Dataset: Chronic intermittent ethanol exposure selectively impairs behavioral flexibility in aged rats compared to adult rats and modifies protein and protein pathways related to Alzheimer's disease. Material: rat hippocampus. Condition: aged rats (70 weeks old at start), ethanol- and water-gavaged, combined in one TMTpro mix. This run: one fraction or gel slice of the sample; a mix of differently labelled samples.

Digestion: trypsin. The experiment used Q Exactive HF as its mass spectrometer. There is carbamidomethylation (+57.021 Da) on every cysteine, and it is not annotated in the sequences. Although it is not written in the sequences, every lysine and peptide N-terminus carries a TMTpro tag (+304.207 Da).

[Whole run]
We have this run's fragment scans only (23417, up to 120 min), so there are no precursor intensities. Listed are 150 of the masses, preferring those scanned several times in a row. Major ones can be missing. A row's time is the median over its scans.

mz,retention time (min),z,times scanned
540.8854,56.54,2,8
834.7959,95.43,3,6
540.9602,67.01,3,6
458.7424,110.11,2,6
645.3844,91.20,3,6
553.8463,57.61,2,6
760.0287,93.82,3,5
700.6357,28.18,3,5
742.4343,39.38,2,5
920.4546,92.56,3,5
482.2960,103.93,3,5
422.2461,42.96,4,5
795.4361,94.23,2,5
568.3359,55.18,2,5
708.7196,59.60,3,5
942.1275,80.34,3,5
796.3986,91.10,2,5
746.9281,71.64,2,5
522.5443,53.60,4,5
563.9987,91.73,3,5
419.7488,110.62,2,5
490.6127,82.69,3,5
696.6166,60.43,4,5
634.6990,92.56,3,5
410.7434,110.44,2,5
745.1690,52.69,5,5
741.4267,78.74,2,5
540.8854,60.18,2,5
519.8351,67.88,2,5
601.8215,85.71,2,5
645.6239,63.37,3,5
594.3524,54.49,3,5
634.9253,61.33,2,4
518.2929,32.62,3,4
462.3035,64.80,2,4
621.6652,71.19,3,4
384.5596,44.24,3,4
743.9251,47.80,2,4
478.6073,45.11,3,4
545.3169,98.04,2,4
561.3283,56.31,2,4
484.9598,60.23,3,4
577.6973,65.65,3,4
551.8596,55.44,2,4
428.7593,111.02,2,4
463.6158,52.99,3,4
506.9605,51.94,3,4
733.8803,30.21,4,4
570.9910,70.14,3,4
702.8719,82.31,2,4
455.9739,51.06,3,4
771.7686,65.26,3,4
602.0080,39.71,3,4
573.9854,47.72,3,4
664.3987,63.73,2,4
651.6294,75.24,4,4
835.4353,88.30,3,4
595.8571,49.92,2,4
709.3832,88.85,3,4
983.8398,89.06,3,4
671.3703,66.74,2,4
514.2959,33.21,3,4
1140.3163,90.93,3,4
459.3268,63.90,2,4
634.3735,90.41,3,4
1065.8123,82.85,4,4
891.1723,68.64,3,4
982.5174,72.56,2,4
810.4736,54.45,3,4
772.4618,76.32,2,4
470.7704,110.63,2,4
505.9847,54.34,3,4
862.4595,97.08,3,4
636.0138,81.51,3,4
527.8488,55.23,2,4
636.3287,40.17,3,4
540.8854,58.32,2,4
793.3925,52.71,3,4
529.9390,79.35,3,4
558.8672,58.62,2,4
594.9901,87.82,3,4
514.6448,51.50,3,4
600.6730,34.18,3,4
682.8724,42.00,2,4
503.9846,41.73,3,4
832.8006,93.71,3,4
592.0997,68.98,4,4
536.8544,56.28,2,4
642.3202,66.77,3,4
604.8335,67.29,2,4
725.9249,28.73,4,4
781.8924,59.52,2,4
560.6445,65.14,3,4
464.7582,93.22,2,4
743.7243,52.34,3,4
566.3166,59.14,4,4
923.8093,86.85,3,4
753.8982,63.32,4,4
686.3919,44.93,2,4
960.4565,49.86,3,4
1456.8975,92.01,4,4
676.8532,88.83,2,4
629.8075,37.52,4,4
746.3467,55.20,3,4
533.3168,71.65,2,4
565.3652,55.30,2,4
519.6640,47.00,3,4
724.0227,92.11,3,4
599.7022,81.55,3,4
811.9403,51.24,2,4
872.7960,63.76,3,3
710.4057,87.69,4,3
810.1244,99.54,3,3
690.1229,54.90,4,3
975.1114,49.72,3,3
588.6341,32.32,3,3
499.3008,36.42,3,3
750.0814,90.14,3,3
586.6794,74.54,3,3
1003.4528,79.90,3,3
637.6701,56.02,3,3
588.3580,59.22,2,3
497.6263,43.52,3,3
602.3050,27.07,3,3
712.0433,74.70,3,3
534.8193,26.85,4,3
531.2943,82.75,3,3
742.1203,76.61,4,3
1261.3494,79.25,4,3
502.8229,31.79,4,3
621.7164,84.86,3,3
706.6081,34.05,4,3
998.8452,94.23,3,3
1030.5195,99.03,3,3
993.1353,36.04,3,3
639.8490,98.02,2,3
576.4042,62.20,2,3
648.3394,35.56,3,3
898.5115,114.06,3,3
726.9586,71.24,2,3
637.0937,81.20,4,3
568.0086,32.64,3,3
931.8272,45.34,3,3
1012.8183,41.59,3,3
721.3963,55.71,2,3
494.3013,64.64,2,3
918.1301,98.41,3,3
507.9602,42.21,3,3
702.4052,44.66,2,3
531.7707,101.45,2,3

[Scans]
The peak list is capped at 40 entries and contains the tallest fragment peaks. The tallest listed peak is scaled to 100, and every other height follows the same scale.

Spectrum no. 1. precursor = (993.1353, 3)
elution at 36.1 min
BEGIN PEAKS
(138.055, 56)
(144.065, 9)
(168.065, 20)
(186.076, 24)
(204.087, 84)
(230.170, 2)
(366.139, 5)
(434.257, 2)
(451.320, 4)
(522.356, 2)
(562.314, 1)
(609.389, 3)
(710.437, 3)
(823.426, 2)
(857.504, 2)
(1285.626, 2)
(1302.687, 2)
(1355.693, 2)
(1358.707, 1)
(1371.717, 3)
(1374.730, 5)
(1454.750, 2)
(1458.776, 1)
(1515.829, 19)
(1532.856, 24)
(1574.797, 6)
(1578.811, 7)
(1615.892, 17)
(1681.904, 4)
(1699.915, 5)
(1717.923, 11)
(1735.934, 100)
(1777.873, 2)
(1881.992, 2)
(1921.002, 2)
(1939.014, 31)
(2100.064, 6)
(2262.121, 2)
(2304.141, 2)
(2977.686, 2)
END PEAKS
Proposed sequence: EQN(+1444.53)FTSAK
Confidence: 90%
From: Isoform 2 of Leukocyte surface antigen CD47 (Cd47, P97829-2) (or a close relative)
Fragment annotation: Y1 at 1735.93 | HexNAc at 204.09 | HexNAc fragment at 138.06 | Y2 at 1939.01 | HexNAc-H2O at 186.08 | Y0 at 1532.86 | HexNAc-2H2O at 168.07 | HexNAc fragment at 144.07 | HexHexNAc at 366.14 | y1 at 451.32 | y3 at 609.39 | y4 at 710.44 | y2 at 522.36 | y5 at 857.50 | b1 at 434.26 | Y1+Fuc at 1881.99 | b4 at 823.43 | b2 at 562.31

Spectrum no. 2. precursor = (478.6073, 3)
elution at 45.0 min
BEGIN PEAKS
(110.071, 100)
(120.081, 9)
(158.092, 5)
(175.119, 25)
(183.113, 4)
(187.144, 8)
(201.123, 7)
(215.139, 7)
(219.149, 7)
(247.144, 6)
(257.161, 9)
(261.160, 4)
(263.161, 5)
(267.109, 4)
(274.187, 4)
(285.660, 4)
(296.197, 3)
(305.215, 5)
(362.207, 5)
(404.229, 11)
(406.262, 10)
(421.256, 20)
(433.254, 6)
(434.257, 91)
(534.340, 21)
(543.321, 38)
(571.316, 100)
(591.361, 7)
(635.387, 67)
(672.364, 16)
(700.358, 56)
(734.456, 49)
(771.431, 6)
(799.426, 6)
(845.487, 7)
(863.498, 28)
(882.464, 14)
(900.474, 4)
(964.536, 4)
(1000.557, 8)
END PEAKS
Proposed sequence: EHEVTIFVR
Confidence: 99%
From: ATP-citrate synthase (Acly, P16638)
Fragment annotation: b2 at 571.32 | imm(H) at 110.07 | b1 at 434.26 | y5 at 635.39 | b3 at 700.36 | y6 at 734.46 | a2 at 543.32 | y7 at 863.50 | y1 at 175.12 | y4 at 534.34 | y3 at 421.26 | a3 at 672.36 | b5-H2O at 882.46 | y3-NH3 at 404.23 | a1 at 406.26 | imm(F) at 120.08 | y2-NH3 at 257.16 | int TI-CO at 187.14 | y8 at 1000.56 | int FV-CO at 219.15 | int TI at 215.14 | y7-H2O at 845.49 | int VT at 201.12 | b4 at 799.43 | int FV at 247.14 | a4 at 771.43 | int TIF at 362.21 | y1-NH3 at 158.09 | intact tag at 305.22 | b5 at 900.47 | y2 at 274.19 | int HE at 267.11 | int IF at 261.16 | int VT-H2O at 183.11

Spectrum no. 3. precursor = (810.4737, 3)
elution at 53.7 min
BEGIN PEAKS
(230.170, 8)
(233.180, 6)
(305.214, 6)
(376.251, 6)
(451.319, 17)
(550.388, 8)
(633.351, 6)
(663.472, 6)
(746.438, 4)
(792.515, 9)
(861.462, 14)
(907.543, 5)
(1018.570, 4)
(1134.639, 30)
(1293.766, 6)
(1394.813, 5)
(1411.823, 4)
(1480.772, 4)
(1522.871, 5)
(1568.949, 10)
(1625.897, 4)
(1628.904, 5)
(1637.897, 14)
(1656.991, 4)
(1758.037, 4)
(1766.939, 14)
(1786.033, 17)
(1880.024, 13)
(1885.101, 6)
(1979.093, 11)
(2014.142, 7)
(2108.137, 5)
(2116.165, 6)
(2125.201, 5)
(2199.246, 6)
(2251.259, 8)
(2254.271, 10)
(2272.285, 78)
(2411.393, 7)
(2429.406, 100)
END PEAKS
Proposed sequence: AQELDKTQDELVK
Confidence: 99%
From: Erythrocyte membrane protein band 4.1-like 3 (Epb41l3, A6KF70)
Fragment annotation: prec at 2429.41 | y1 at 451.32 | b9 at 1637.90 | b5 at 861.46 | b10 at 1766.94 | b11 at 1880.02 | b12 at 1979.09 | y8 at 1568.95 | y4 at 792.52 | y2 at 550.39 | intact tag at 305.21 | y3 at 663.47 | b1 at 376.25 | b6 at 1293.77 | b3 at 633.35 | b8 at 1522.87 | y5 at 907.54 | b7 at 1394.81 | b4 at 746.44 | y6-NH3 at 1018.57

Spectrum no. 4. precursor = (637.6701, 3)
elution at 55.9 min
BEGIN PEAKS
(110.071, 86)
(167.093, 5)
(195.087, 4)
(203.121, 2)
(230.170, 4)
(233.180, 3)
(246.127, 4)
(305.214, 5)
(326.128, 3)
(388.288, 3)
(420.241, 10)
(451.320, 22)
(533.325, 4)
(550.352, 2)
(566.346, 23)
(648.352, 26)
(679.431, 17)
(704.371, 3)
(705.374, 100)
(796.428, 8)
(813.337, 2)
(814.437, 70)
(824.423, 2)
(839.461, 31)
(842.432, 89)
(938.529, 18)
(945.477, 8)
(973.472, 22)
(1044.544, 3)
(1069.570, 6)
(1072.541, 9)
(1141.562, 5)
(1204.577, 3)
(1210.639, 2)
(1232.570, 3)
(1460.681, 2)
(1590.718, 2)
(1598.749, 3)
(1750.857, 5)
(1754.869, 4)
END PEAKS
Proposed sequence: DIDGHMVCLDK
Confidence: 99%
From: Phospholipid hydroperoxide glutathione peroxidase (Gpx4, P36970)
Fragment annotation: b4 at 705.37 | b5 at 842.43 | imm(H) at 110.07 | a5 at 814.44 | y4 at 839.46 | b3 at 648.35 | y2 at 566.35 | b6 at 973.47 | y1 at 451.32 | y5 at 938.53 | y3 at 679.43 | b1 at 420.24 | b7 at 1072.54 | a6 at 945.48 | y6 at 1069.57 | intact tag at 305.21 | int GH-CO at 167.09 | int GH at 195.09 | b2 at 533.33 | b8 at 1232.57 | int GHM at 326.13 | a7 at 1044.54 | a8 at 1204.58 | b10 at 1460.68 | b5-H2O at 824.42

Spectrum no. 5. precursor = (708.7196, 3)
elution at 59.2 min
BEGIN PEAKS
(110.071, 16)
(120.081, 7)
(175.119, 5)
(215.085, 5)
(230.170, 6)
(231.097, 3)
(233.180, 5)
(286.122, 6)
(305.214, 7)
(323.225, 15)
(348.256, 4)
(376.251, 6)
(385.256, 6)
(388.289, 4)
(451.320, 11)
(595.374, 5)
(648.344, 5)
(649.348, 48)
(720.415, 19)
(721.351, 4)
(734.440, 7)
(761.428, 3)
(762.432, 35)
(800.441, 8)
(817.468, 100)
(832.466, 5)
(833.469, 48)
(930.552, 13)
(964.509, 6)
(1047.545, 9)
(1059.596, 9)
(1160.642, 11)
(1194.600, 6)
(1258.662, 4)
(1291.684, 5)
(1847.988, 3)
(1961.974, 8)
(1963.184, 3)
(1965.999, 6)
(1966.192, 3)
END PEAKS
Proposed sequence: AASDIAMTELPPTHPIR
Confidence: 99%
From: 14-3-3 protein epsilon (Ywhae, P62260)
Fragment annotation: y7 at 817.47 | b6 at 833.47 | b4 at 649.35 | b5 at 762.43 | y6 at 720.42 | imm(H) at 110.07 | y8 at 930.55 | y10 at 1160.64 | b8-H2O at 1047.55 | y9 at 1059.60 | y7-NH3 at 800.44 | intact tag at 305.21 | a5 at 734.44 | b7 at 964.51 | y3 at 385.26 | b9 at 1194.60 | b1 at 376.25 | y1 at 175.12 | y11 at 1291.68 | a1 at 348.26 | int TE at 231.10

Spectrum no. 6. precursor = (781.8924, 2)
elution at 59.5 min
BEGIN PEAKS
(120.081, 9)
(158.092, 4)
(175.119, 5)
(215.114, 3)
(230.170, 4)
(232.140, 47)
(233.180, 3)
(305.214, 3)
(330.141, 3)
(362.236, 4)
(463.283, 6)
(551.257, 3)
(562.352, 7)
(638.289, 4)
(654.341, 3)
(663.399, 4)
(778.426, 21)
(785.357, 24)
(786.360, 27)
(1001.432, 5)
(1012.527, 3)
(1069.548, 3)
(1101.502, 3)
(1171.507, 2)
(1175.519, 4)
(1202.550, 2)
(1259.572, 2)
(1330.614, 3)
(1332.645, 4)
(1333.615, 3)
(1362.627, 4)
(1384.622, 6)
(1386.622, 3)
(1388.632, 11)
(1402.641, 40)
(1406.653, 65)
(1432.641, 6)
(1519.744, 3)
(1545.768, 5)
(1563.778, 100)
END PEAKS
Proposed sequence: GTVTDFSGFDGR
Confidence: 99%
From: Annexin A5 (Anxa5, P14668)
Fragment annotation: y2 at 232.14 | y7 at 785.36 | b5 at 778.43 | imm(F) at 120.08 | b3 at 562.35 | b2 at 463.28 | y1 at 175.12 | y9 at 1001.43 | y1-NH3 at 158.09 | b4 at 663.40 | y6 at 638.29 | b1 at 362.24 | b8 at 1069.55 | y5 at 551.26 | y3-NH3 at 330.14 | y2-NH3 at 215.11 | b7 at 1012.53 | intact tag at 305.21

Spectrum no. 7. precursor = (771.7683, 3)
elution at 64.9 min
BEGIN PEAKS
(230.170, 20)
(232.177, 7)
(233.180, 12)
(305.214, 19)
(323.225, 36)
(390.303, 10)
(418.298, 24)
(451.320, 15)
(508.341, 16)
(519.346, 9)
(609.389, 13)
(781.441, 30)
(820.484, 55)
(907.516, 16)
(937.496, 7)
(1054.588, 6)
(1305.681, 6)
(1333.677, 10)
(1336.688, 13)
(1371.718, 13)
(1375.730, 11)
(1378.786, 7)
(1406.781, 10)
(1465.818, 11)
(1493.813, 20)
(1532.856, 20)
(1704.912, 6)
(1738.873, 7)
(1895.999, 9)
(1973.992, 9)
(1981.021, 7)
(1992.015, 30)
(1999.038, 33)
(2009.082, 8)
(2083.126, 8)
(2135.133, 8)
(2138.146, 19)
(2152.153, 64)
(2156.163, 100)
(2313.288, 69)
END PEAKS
Proposed sequence: LESFM(+15.99)ETGKGASK
Confidence: 90%
From: Interferon-inducible double-stranded RNA-dependent protein kinase activator A (Prkra, Q4V8C7)
Fragment annotation: prec at 2313.29 | b4 at 781.44 | b1 at 418.30 | y9 at 1532.86 | intact tag at 305.21 | y1 at 451.32 | y3 at 609.39 | a1 at 390.30 | y12 at 1896.00 | a2 at 519.35 | b10 at 1704.91

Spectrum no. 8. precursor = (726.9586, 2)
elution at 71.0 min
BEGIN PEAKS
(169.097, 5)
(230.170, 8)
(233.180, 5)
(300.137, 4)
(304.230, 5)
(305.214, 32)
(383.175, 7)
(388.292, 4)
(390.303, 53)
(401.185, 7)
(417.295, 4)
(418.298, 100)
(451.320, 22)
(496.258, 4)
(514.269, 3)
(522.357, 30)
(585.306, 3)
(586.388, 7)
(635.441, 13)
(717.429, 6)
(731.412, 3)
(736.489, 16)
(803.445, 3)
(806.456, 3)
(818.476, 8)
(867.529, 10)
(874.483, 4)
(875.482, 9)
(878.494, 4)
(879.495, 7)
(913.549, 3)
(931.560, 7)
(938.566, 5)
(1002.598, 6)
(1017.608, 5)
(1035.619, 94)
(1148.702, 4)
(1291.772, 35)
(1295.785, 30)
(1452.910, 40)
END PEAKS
Proposed sequence: IPAMTIAK
Confidence: 99%
From: 60 kDa heat shock protein, mitochondrial (Hspd1, P63039)
Fragment annotation: b1 at 418.30 | y7 at 1035.62 | a1 at 390.30 | prec at 1452.91 | intact tag at 305.21 | y2 at 522.36 | y1 at 451.32 | y4 at 736.49 | y3 at 635.44 | y5 at 867.53 | b5 at 818.48 | int PAMT at 401.19 | b3 at 586.39 | b6 at 931.56 | b4 at 717.43 | b7 at 1002.60 | y6 at 938.57 | int PA at 169.10 | y7-H2O at 1017.61 | int PAM at 300.14 | int PAMTI at 514.27 | b6-H2O at 913.55 | int PAMTIA at 585.31

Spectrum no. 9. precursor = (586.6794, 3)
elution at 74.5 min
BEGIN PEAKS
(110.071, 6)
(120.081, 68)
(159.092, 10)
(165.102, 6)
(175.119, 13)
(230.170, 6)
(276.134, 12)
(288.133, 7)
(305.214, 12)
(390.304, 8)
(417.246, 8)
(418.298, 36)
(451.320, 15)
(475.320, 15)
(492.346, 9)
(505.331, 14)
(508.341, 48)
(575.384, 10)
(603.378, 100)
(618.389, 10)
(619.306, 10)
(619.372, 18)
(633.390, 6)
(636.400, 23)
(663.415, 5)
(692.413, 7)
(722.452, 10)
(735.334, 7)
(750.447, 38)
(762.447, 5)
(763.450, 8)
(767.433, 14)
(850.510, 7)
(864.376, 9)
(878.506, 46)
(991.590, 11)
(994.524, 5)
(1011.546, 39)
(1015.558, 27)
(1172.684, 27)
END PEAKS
Proposed sequence: IGQFQLMQGK
Confidence: 99%
From: Isovaleryl-CoA dehydrogenase, mitochondrial (Ivd, P12007)
Fragment annotation: b3 at 603.38 | imm(F) at 120.08 | y2 at 508.34 | b5 at 878.51 | b4 at 750.45 | b1 at 418.30 | y3 at 636.40 | y3-NH3 at 619.37 | y1 at 451.32 | b2 at 475.32 | y4 at 767.43 | intact tag at 305.21 | int QF at 276.13 | b6 at 991.59 | a3 at 575.38 | y3-H2O at 618.39 | a4 at 722.45 | a1 at 390.30 | a5 at 850.51

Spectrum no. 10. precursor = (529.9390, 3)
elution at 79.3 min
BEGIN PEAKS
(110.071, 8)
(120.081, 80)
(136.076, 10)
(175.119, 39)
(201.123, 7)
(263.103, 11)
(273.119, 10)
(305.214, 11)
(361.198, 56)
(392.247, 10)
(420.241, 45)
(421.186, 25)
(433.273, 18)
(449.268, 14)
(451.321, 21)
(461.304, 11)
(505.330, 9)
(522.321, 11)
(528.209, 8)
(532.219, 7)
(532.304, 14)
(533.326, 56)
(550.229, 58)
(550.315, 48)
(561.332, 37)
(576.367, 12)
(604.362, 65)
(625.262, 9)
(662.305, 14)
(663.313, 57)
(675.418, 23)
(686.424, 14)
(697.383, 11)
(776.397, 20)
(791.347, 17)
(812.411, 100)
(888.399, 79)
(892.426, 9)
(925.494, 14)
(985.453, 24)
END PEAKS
Proposed sequence: SGTFDLLEMDR
Confidence: 99%
From: 4'-phosphopantetheine phosphatase (Pank4, Q923S8)
Fragment annotation: b5 at 812.41 | imm(F) at 120.08 | y4 at 550.23 | y5 at 663.31 | b3 at 550.32 | y1 at 175.12 | y3 at 421.19 | y6 at 776.40 | b3-H2O at 532.30 | b2 at 449.27 | b6 at 925.49 | b4 at 697.38 | int FD at 263.10 | intact tag at 305.21 | a3 at 522.32 | b1 at 392.25 | y2-NH3 at 273.12 | y4-H2O at 532.22

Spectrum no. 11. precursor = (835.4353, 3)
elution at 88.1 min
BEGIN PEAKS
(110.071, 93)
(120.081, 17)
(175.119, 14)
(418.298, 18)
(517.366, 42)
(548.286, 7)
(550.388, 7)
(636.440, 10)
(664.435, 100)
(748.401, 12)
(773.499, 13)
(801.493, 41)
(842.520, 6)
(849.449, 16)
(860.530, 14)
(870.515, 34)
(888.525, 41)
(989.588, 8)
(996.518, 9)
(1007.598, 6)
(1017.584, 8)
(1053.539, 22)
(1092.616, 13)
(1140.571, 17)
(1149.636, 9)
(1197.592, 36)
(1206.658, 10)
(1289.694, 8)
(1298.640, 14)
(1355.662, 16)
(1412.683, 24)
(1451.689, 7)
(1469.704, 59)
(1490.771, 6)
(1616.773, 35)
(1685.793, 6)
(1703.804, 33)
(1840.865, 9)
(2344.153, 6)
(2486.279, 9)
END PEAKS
Proposed sequence: LVFHSFGGGTGSGFTSLLMER
Confidence: 99%
From: Tubulin alpha-1A chain (Tuba1a, P68370) (or a close relative)
Fragment annotation: b3 at 664.44 | imm(H) at 110.07 | y15 at 1469.70 | b2 at 517.37 | b4 at 801.49 | b5 at 888.53 | y11 at 1197.59 | y16 at 1616.77 | b5-H2O at 870.52 | y17 at 1703.80 | y14 at 1412.68 | y9 at 1053.54 | b1 at 418.30 | imm(F) at 120.08 | y10 at 1140.57 | y7 at 849.45 | y13 at 1355.66 | y12 at 1298.64 | y1 at 175.12 | a5 at 860.53 | b7 at 1092.62 | a4 at 773.50 | y6 at 748.40 | a3 at 636.44 | b9 at 1206.66 | y8 at 996.52 | y18 at 1840.87 | b8 at 1149.64 | b6-H2O at 1017.58 | b10-H2O at 1289.69 | y15-H2O at 1451.69 | y4 at 548.29 | y17-H2O at 1685.79 | b13-H2O at 1490.77

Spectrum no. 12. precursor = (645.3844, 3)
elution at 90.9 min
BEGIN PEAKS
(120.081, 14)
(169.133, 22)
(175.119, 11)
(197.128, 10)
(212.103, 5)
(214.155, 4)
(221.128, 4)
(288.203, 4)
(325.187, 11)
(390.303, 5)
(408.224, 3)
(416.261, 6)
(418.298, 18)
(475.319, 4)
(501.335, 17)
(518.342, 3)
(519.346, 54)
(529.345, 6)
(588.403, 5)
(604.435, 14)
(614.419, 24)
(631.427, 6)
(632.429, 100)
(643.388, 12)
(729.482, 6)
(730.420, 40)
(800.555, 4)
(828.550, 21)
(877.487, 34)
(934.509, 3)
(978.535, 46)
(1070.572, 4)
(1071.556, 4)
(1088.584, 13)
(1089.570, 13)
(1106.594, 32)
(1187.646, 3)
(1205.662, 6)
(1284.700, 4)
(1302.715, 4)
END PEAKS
Proposed sequence: ITIPVQTFSNLQIR
Confidence: 99%
From: Glial fibrillary acidic protein (Gfap, P47819)
Fragment annotation: b3 at 632.43 | b2 at 519.35 | y8 at 978.54 | y6 at 730.42 | y7 at 877.49 | y9 at 1106.59 | b3-H2O at 614.42 | int PV-CO at 169.13 | b5 at 828.55 | b1 at 418.30 | b2-H2O at 501.34 | imm(F) at 120.08 | a3 at 604.44 | y9-NH3 at 1089.57 | y9-H2O at 1088.58 | y5 at 643.39 | int PVQ at 325.19 | y1 at 175.12 | int PV at 197.13 | b4 at 729.48 | y4 at 529.35 | y10 at 1205.66 | y3 at 416.26 | a1 at 390.30 | y2 at 288.20 | y11 at 1302.72 | a5 at 800.56 | y11-H2O at 1284.70 | y10-H2O at 1187.65

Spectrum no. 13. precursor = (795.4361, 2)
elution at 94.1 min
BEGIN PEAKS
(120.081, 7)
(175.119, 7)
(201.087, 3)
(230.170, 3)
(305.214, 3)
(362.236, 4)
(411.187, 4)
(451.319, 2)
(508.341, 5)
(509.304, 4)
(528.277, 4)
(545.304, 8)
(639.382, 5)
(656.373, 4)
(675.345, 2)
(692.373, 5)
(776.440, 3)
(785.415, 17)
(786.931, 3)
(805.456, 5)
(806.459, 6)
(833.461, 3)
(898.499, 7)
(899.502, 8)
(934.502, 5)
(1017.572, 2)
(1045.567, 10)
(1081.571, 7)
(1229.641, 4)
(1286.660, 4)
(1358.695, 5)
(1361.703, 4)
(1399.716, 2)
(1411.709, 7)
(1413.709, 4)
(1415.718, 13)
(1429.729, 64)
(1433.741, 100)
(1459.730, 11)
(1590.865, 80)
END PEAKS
Proposed sequence: GFFELFPSVSR
Confidence: 99%
From: Aspartyl aminopeptidase (Dnpep, A6JW17)
Fragment annotation: b4 at 785.42 | b6 at 1045.57 | y5 at 545.30 | b5 isotope at 899.50 | b5 at 898.50 | y9 at 1081.57 | y1 at 175.12 | imm(F) at 120.08 | y7 at 805.46 | y8 at 934.50 | y6 at 692.37 | y5-NH3 at 528.28 | b8 at 1229.64 | b2 at 509.30 | b1 at 362.24 | b3 at 656.37 | intact tag at 305.21 | a6 at 1017.57 | y6-NH3 at 675.35

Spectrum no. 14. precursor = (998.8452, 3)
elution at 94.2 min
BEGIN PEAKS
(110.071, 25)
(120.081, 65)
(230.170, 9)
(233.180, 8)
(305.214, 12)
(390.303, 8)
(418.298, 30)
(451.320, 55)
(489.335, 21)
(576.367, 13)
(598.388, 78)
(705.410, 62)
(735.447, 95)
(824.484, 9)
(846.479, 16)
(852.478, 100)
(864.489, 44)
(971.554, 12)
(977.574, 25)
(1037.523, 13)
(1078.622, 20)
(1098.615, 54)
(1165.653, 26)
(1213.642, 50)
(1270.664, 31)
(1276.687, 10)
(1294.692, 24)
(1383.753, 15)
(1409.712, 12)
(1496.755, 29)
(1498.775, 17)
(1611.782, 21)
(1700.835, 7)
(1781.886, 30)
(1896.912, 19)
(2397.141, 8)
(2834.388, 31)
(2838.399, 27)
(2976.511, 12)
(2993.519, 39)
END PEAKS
Proposed sequence: LASEFFVDGLDSDESTLEHFK
Confidence: 99%
From: Coiled-coil domain-containing protein 32 (Ccdc32, Q561K4)
Fragment annotation: b5 at 852.48 | y3 at 735.45 | y2 at 598.39 | imm(F) at 120.08 | b4 at 705.41 | y1 at 451.32 | b7 at 1098.62 | b8 at 1213.64 | y4 at 864.49 | b9 at 1270.66 | y13 at 1781.89 | b1 at 418.30 | y10 at 1496.76 | y7 at 1165.65 | y5 at 977.57 | imm(H) at 110.07 | y8 at 1294.69 | y11 at 1611.78 | b2 at 489.34 | y6 at 1078.62 | y14 at 1896.91 | b11 at 1498.78 | y4-H2O at 846.48 | b10 at 1383.75 | b3 at 576.37 | intact tag at 305.21 | y9 at 1409.71 | y8-H2O at 1276.69 | a5 at 824.48 | a1 at 390.30 | b19 at 2397.14 | b13 at 1700.84

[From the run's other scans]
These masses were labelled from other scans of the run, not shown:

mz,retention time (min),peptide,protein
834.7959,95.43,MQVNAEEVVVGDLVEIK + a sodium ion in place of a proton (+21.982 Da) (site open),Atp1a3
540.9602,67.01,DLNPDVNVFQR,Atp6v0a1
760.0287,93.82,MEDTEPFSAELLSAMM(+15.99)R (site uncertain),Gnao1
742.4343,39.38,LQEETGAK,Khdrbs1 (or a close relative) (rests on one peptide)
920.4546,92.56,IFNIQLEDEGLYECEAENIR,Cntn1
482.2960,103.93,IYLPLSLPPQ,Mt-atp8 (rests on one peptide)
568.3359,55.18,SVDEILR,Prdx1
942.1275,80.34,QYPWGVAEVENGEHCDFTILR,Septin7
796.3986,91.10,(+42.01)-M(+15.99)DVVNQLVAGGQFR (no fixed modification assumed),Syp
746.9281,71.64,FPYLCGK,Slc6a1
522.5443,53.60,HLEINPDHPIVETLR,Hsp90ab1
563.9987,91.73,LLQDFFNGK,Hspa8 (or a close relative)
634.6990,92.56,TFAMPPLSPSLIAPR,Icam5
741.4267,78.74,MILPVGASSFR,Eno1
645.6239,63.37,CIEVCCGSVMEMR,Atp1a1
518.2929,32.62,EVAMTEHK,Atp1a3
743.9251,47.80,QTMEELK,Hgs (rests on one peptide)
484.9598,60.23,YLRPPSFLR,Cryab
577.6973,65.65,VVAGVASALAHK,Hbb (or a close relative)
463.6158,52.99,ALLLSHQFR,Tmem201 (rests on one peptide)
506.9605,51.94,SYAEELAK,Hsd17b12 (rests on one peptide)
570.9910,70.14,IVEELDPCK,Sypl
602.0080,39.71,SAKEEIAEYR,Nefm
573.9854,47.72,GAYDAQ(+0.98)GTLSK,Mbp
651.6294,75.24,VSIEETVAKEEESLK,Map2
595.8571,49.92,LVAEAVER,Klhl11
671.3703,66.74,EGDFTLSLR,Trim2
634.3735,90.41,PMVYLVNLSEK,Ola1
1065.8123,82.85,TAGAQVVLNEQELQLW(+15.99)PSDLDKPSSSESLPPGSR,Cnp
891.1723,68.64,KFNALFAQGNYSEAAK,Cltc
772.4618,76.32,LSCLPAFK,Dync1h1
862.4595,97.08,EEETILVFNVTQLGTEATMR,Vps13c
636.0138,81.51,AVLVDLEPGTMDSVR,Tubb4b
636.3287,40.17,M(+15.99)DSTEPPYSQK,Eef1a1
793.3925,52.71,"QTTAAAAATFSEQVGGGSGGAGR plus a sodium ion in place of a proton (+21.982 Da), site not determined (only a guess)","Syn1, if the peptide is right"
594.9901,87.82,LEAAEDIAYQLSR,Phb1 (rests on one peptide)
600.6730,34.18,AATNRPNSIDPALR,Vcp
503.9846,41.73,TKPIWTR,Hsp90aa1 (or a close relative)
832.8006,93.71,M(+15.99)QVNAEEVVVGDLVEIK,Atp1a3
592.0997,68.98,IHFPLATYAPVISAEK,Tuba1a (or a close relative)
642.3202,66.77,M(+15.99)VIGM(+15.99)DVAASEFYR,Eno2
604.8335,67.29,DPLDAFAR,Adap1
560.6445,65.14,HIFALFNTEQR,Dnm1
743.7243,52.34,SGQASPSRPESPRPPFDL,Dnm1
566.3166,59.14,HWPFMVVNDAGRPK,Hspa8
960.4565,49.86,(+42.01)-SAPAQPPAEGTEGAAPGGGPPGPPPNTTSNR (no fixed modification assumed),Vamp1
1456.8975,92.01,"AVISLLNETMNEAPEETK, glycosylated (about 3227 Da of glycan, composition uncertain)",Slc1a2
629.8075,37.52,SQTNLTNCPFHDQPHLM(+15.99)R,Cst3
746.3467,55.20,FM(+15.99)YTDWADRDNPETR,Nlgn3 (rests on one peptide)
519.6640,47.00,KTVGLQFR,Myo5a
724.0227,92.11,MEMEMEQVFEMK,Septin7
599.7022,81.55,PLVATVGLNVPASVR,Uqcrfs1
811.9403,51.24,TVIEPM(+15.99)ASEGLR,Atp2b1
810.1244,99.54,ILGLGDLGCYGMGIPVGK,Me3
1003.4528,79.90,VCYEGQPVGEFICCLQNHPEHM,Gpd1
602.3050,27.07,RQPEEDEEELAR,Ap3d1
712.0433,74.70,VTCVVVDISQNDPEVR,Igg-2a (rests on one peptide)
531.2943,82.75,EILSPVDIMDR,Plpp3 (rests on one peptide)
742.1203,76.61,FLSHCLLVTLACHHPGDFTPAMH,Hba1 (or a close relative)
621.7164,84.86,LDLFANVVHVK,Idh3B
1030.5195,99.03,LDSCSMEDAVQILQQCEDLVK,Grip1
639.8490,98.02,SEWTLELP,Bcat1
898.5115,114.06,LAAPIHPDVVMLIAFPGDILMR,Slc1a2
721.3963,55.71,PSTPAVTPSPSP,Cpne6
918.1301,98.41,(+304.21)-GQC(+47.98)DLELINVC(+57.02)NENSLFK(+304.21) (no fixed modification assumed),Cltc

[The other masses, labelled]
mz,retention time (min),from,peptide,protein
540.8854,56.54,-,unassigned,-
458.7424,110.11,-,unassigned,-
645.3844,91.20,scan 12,ITIPVQTFSNLQIR,Gfap
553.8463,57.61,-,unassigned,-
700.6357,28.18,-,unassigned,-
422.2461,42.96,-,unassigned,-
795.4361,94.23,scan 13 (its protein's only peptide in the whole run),GFFELFPSVSR,Dnpep (rests on one peptide)
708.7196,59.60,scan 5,AASDIAMTELPPTHPIR,Ywhae
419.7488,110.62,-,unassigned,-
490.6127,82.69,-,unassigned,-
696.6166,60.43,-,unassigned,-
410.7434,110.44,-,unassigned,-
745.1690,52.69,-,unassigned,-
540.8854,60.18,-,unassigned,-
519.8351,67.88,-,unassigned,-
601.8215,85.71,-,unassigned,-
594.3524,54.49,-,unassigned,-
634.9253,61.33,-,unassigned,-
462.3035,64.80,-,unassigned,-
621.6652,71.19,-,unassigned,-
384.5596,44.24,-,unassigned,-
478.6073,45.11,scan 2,EHEVTIFVR,Acly
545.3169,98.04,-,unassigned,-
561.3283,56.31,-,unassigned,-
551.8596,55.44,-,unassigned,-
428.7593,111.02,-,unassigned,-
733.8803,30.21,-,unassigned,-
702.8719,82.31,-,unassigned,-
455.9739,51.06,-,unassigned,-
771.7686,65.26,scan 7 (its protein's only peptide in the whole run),LESFM(+15.99)ETGKGASK,Prkra (rests on one peptide)
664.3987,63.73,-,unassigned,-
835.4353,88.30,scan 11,LVFHSFGGGTGSGFTSLLMER,Tuba1a (or a close relative)
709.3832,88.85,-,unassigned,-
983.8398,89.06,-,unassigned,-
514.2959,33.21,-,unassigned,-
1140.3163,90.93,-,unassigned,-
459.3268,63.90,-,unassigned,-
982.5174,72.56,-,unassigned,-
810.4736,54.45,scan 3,AQELDKTQDELVK,Epb41l3
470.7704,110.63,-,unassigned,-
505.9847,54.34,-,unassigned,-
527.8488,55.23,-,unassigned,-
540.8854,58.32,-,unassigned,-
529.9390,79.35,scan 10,SGTFDLLEMDR,Pank4
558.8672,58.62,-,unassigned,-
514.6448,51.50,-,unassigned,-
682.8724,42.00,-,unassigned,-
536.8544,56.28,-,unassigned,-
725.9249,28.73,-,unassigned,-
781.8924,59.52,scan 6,GTVTDFSGFDGR,Anxa5
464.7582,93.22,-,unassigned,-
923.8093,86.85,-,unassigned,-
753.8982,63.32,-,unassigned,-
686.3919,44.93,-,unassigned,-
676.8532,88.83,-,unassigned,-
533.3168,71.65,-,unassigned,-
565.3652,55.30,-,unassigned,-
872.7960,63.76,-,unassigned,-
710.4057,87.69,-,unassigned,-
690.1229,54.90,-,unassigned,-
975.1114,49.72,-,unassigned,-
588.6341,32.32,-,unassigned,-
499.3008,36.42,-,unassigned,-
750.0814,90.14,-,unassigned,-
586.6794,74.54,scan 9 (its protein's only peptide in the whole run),IGQFQLMQGK,Ivd (rests on one peptide)
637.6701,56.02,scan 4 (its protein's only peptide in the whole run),DIDGHMVCLDK,Gpx4 (rests on one peptide)
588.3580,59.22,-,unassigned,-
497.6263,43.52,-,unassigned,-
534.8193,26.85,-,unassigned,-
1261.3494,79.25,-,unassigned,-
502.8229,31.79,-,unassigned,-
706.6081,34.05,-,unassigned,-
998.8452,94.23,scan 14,LASEFFVDGLDSDESTLEHFK,Ccdc32
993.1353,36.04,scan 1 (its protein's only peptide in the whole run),EQN(+1444.53)FTSAK,Cd47 (or a close relative) (rests on one peptide)
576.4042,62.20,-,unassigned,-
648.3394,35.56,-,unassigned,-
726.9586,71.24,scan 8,IPAMTIAK,Hspd1
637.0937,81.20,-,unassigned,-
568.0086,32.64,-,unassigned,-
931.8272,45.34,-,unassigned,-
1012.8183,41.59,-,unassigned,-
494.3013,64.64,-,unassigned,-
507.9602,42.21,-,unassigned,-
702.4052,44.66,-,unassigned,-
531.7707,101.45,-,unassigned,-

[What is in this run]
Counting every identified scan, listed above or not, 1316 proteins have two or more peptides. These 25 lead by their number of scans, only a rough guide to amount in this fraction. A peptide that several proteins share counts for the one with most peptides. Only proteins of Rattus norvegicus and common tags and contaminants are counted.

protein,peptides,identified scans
"Sodium/potassium-transporting ATPase subunit alpha-3 (Atp1a3, P06687)",19,128
"Tubulin beta-4B chain (Tubb4b, Q6P9T8)",25,84
"Tubulin alpha-1A chain (Tuba1a, P68370) (or a close relative)",16,79
"Clathrin heavy chain 1 (Cltc, P11442)",25,57
"Alpha-enolase (Eno1, P04764)",11,46
"Excitatory amino acid transporter 2 (Slc1a2, P31596)",16,44
"ATP synthase F(1) complex catalytic subunit beta, mitochondrial (Atp5f1b, P10719)",15,44
"Spectrin beta chain (Sptbn1, A6JQC5)",27,43
"Spectrin alpha chain, non-erythrocytic 1 (Sptan1, P16086)",31,42
"Heat shock cognate 71 kDa protein (Hspa8, P63018)",8,42
"60 kDa heat shock protein, mitochondrial (Hspd1, P63039)",11,39
"Microtubule-associated protein 2 (Map2, P15146)",20,37
"Pyruvate kinase PKM (Pkm, P11980)",16,37
"Calcium/calmodulin-dependent protein kinase type II subunit alpha (Camk2a, P11275)",16,35
"Synaptophysin (Syp, P07825)",6,34
"Dihydropyrimidinase-related protein 2 (Dpysl2, P47942)",16,33
"Guanine nucleotide-binding protein G(o) subunit alpha (Gnao1, P59215)",7,33
"14-3-3 protein epsilon (Ywhae, P62260)",10,31
"Myelin proteolipid protein (Plp1, P60203)",12,30
"Cytoplasmic dynein 1 heavy chain 1 (Dync1h1, P38650)",25,29
"Tubulin alpha-4A chain (Tuba4a, Q5XIF6)",3,29
"AP-2 complex subunit beta (Ap2b1, P62944)",14,27
"Unconventional myosin-Va (Myo5a, Q9QYF3)",16,26
"Actin, cytoplasmic 2 (Actg1, P63259) (or a close relative)",16,25
"Dynamin-1 (Dnm1, P21575)",14,25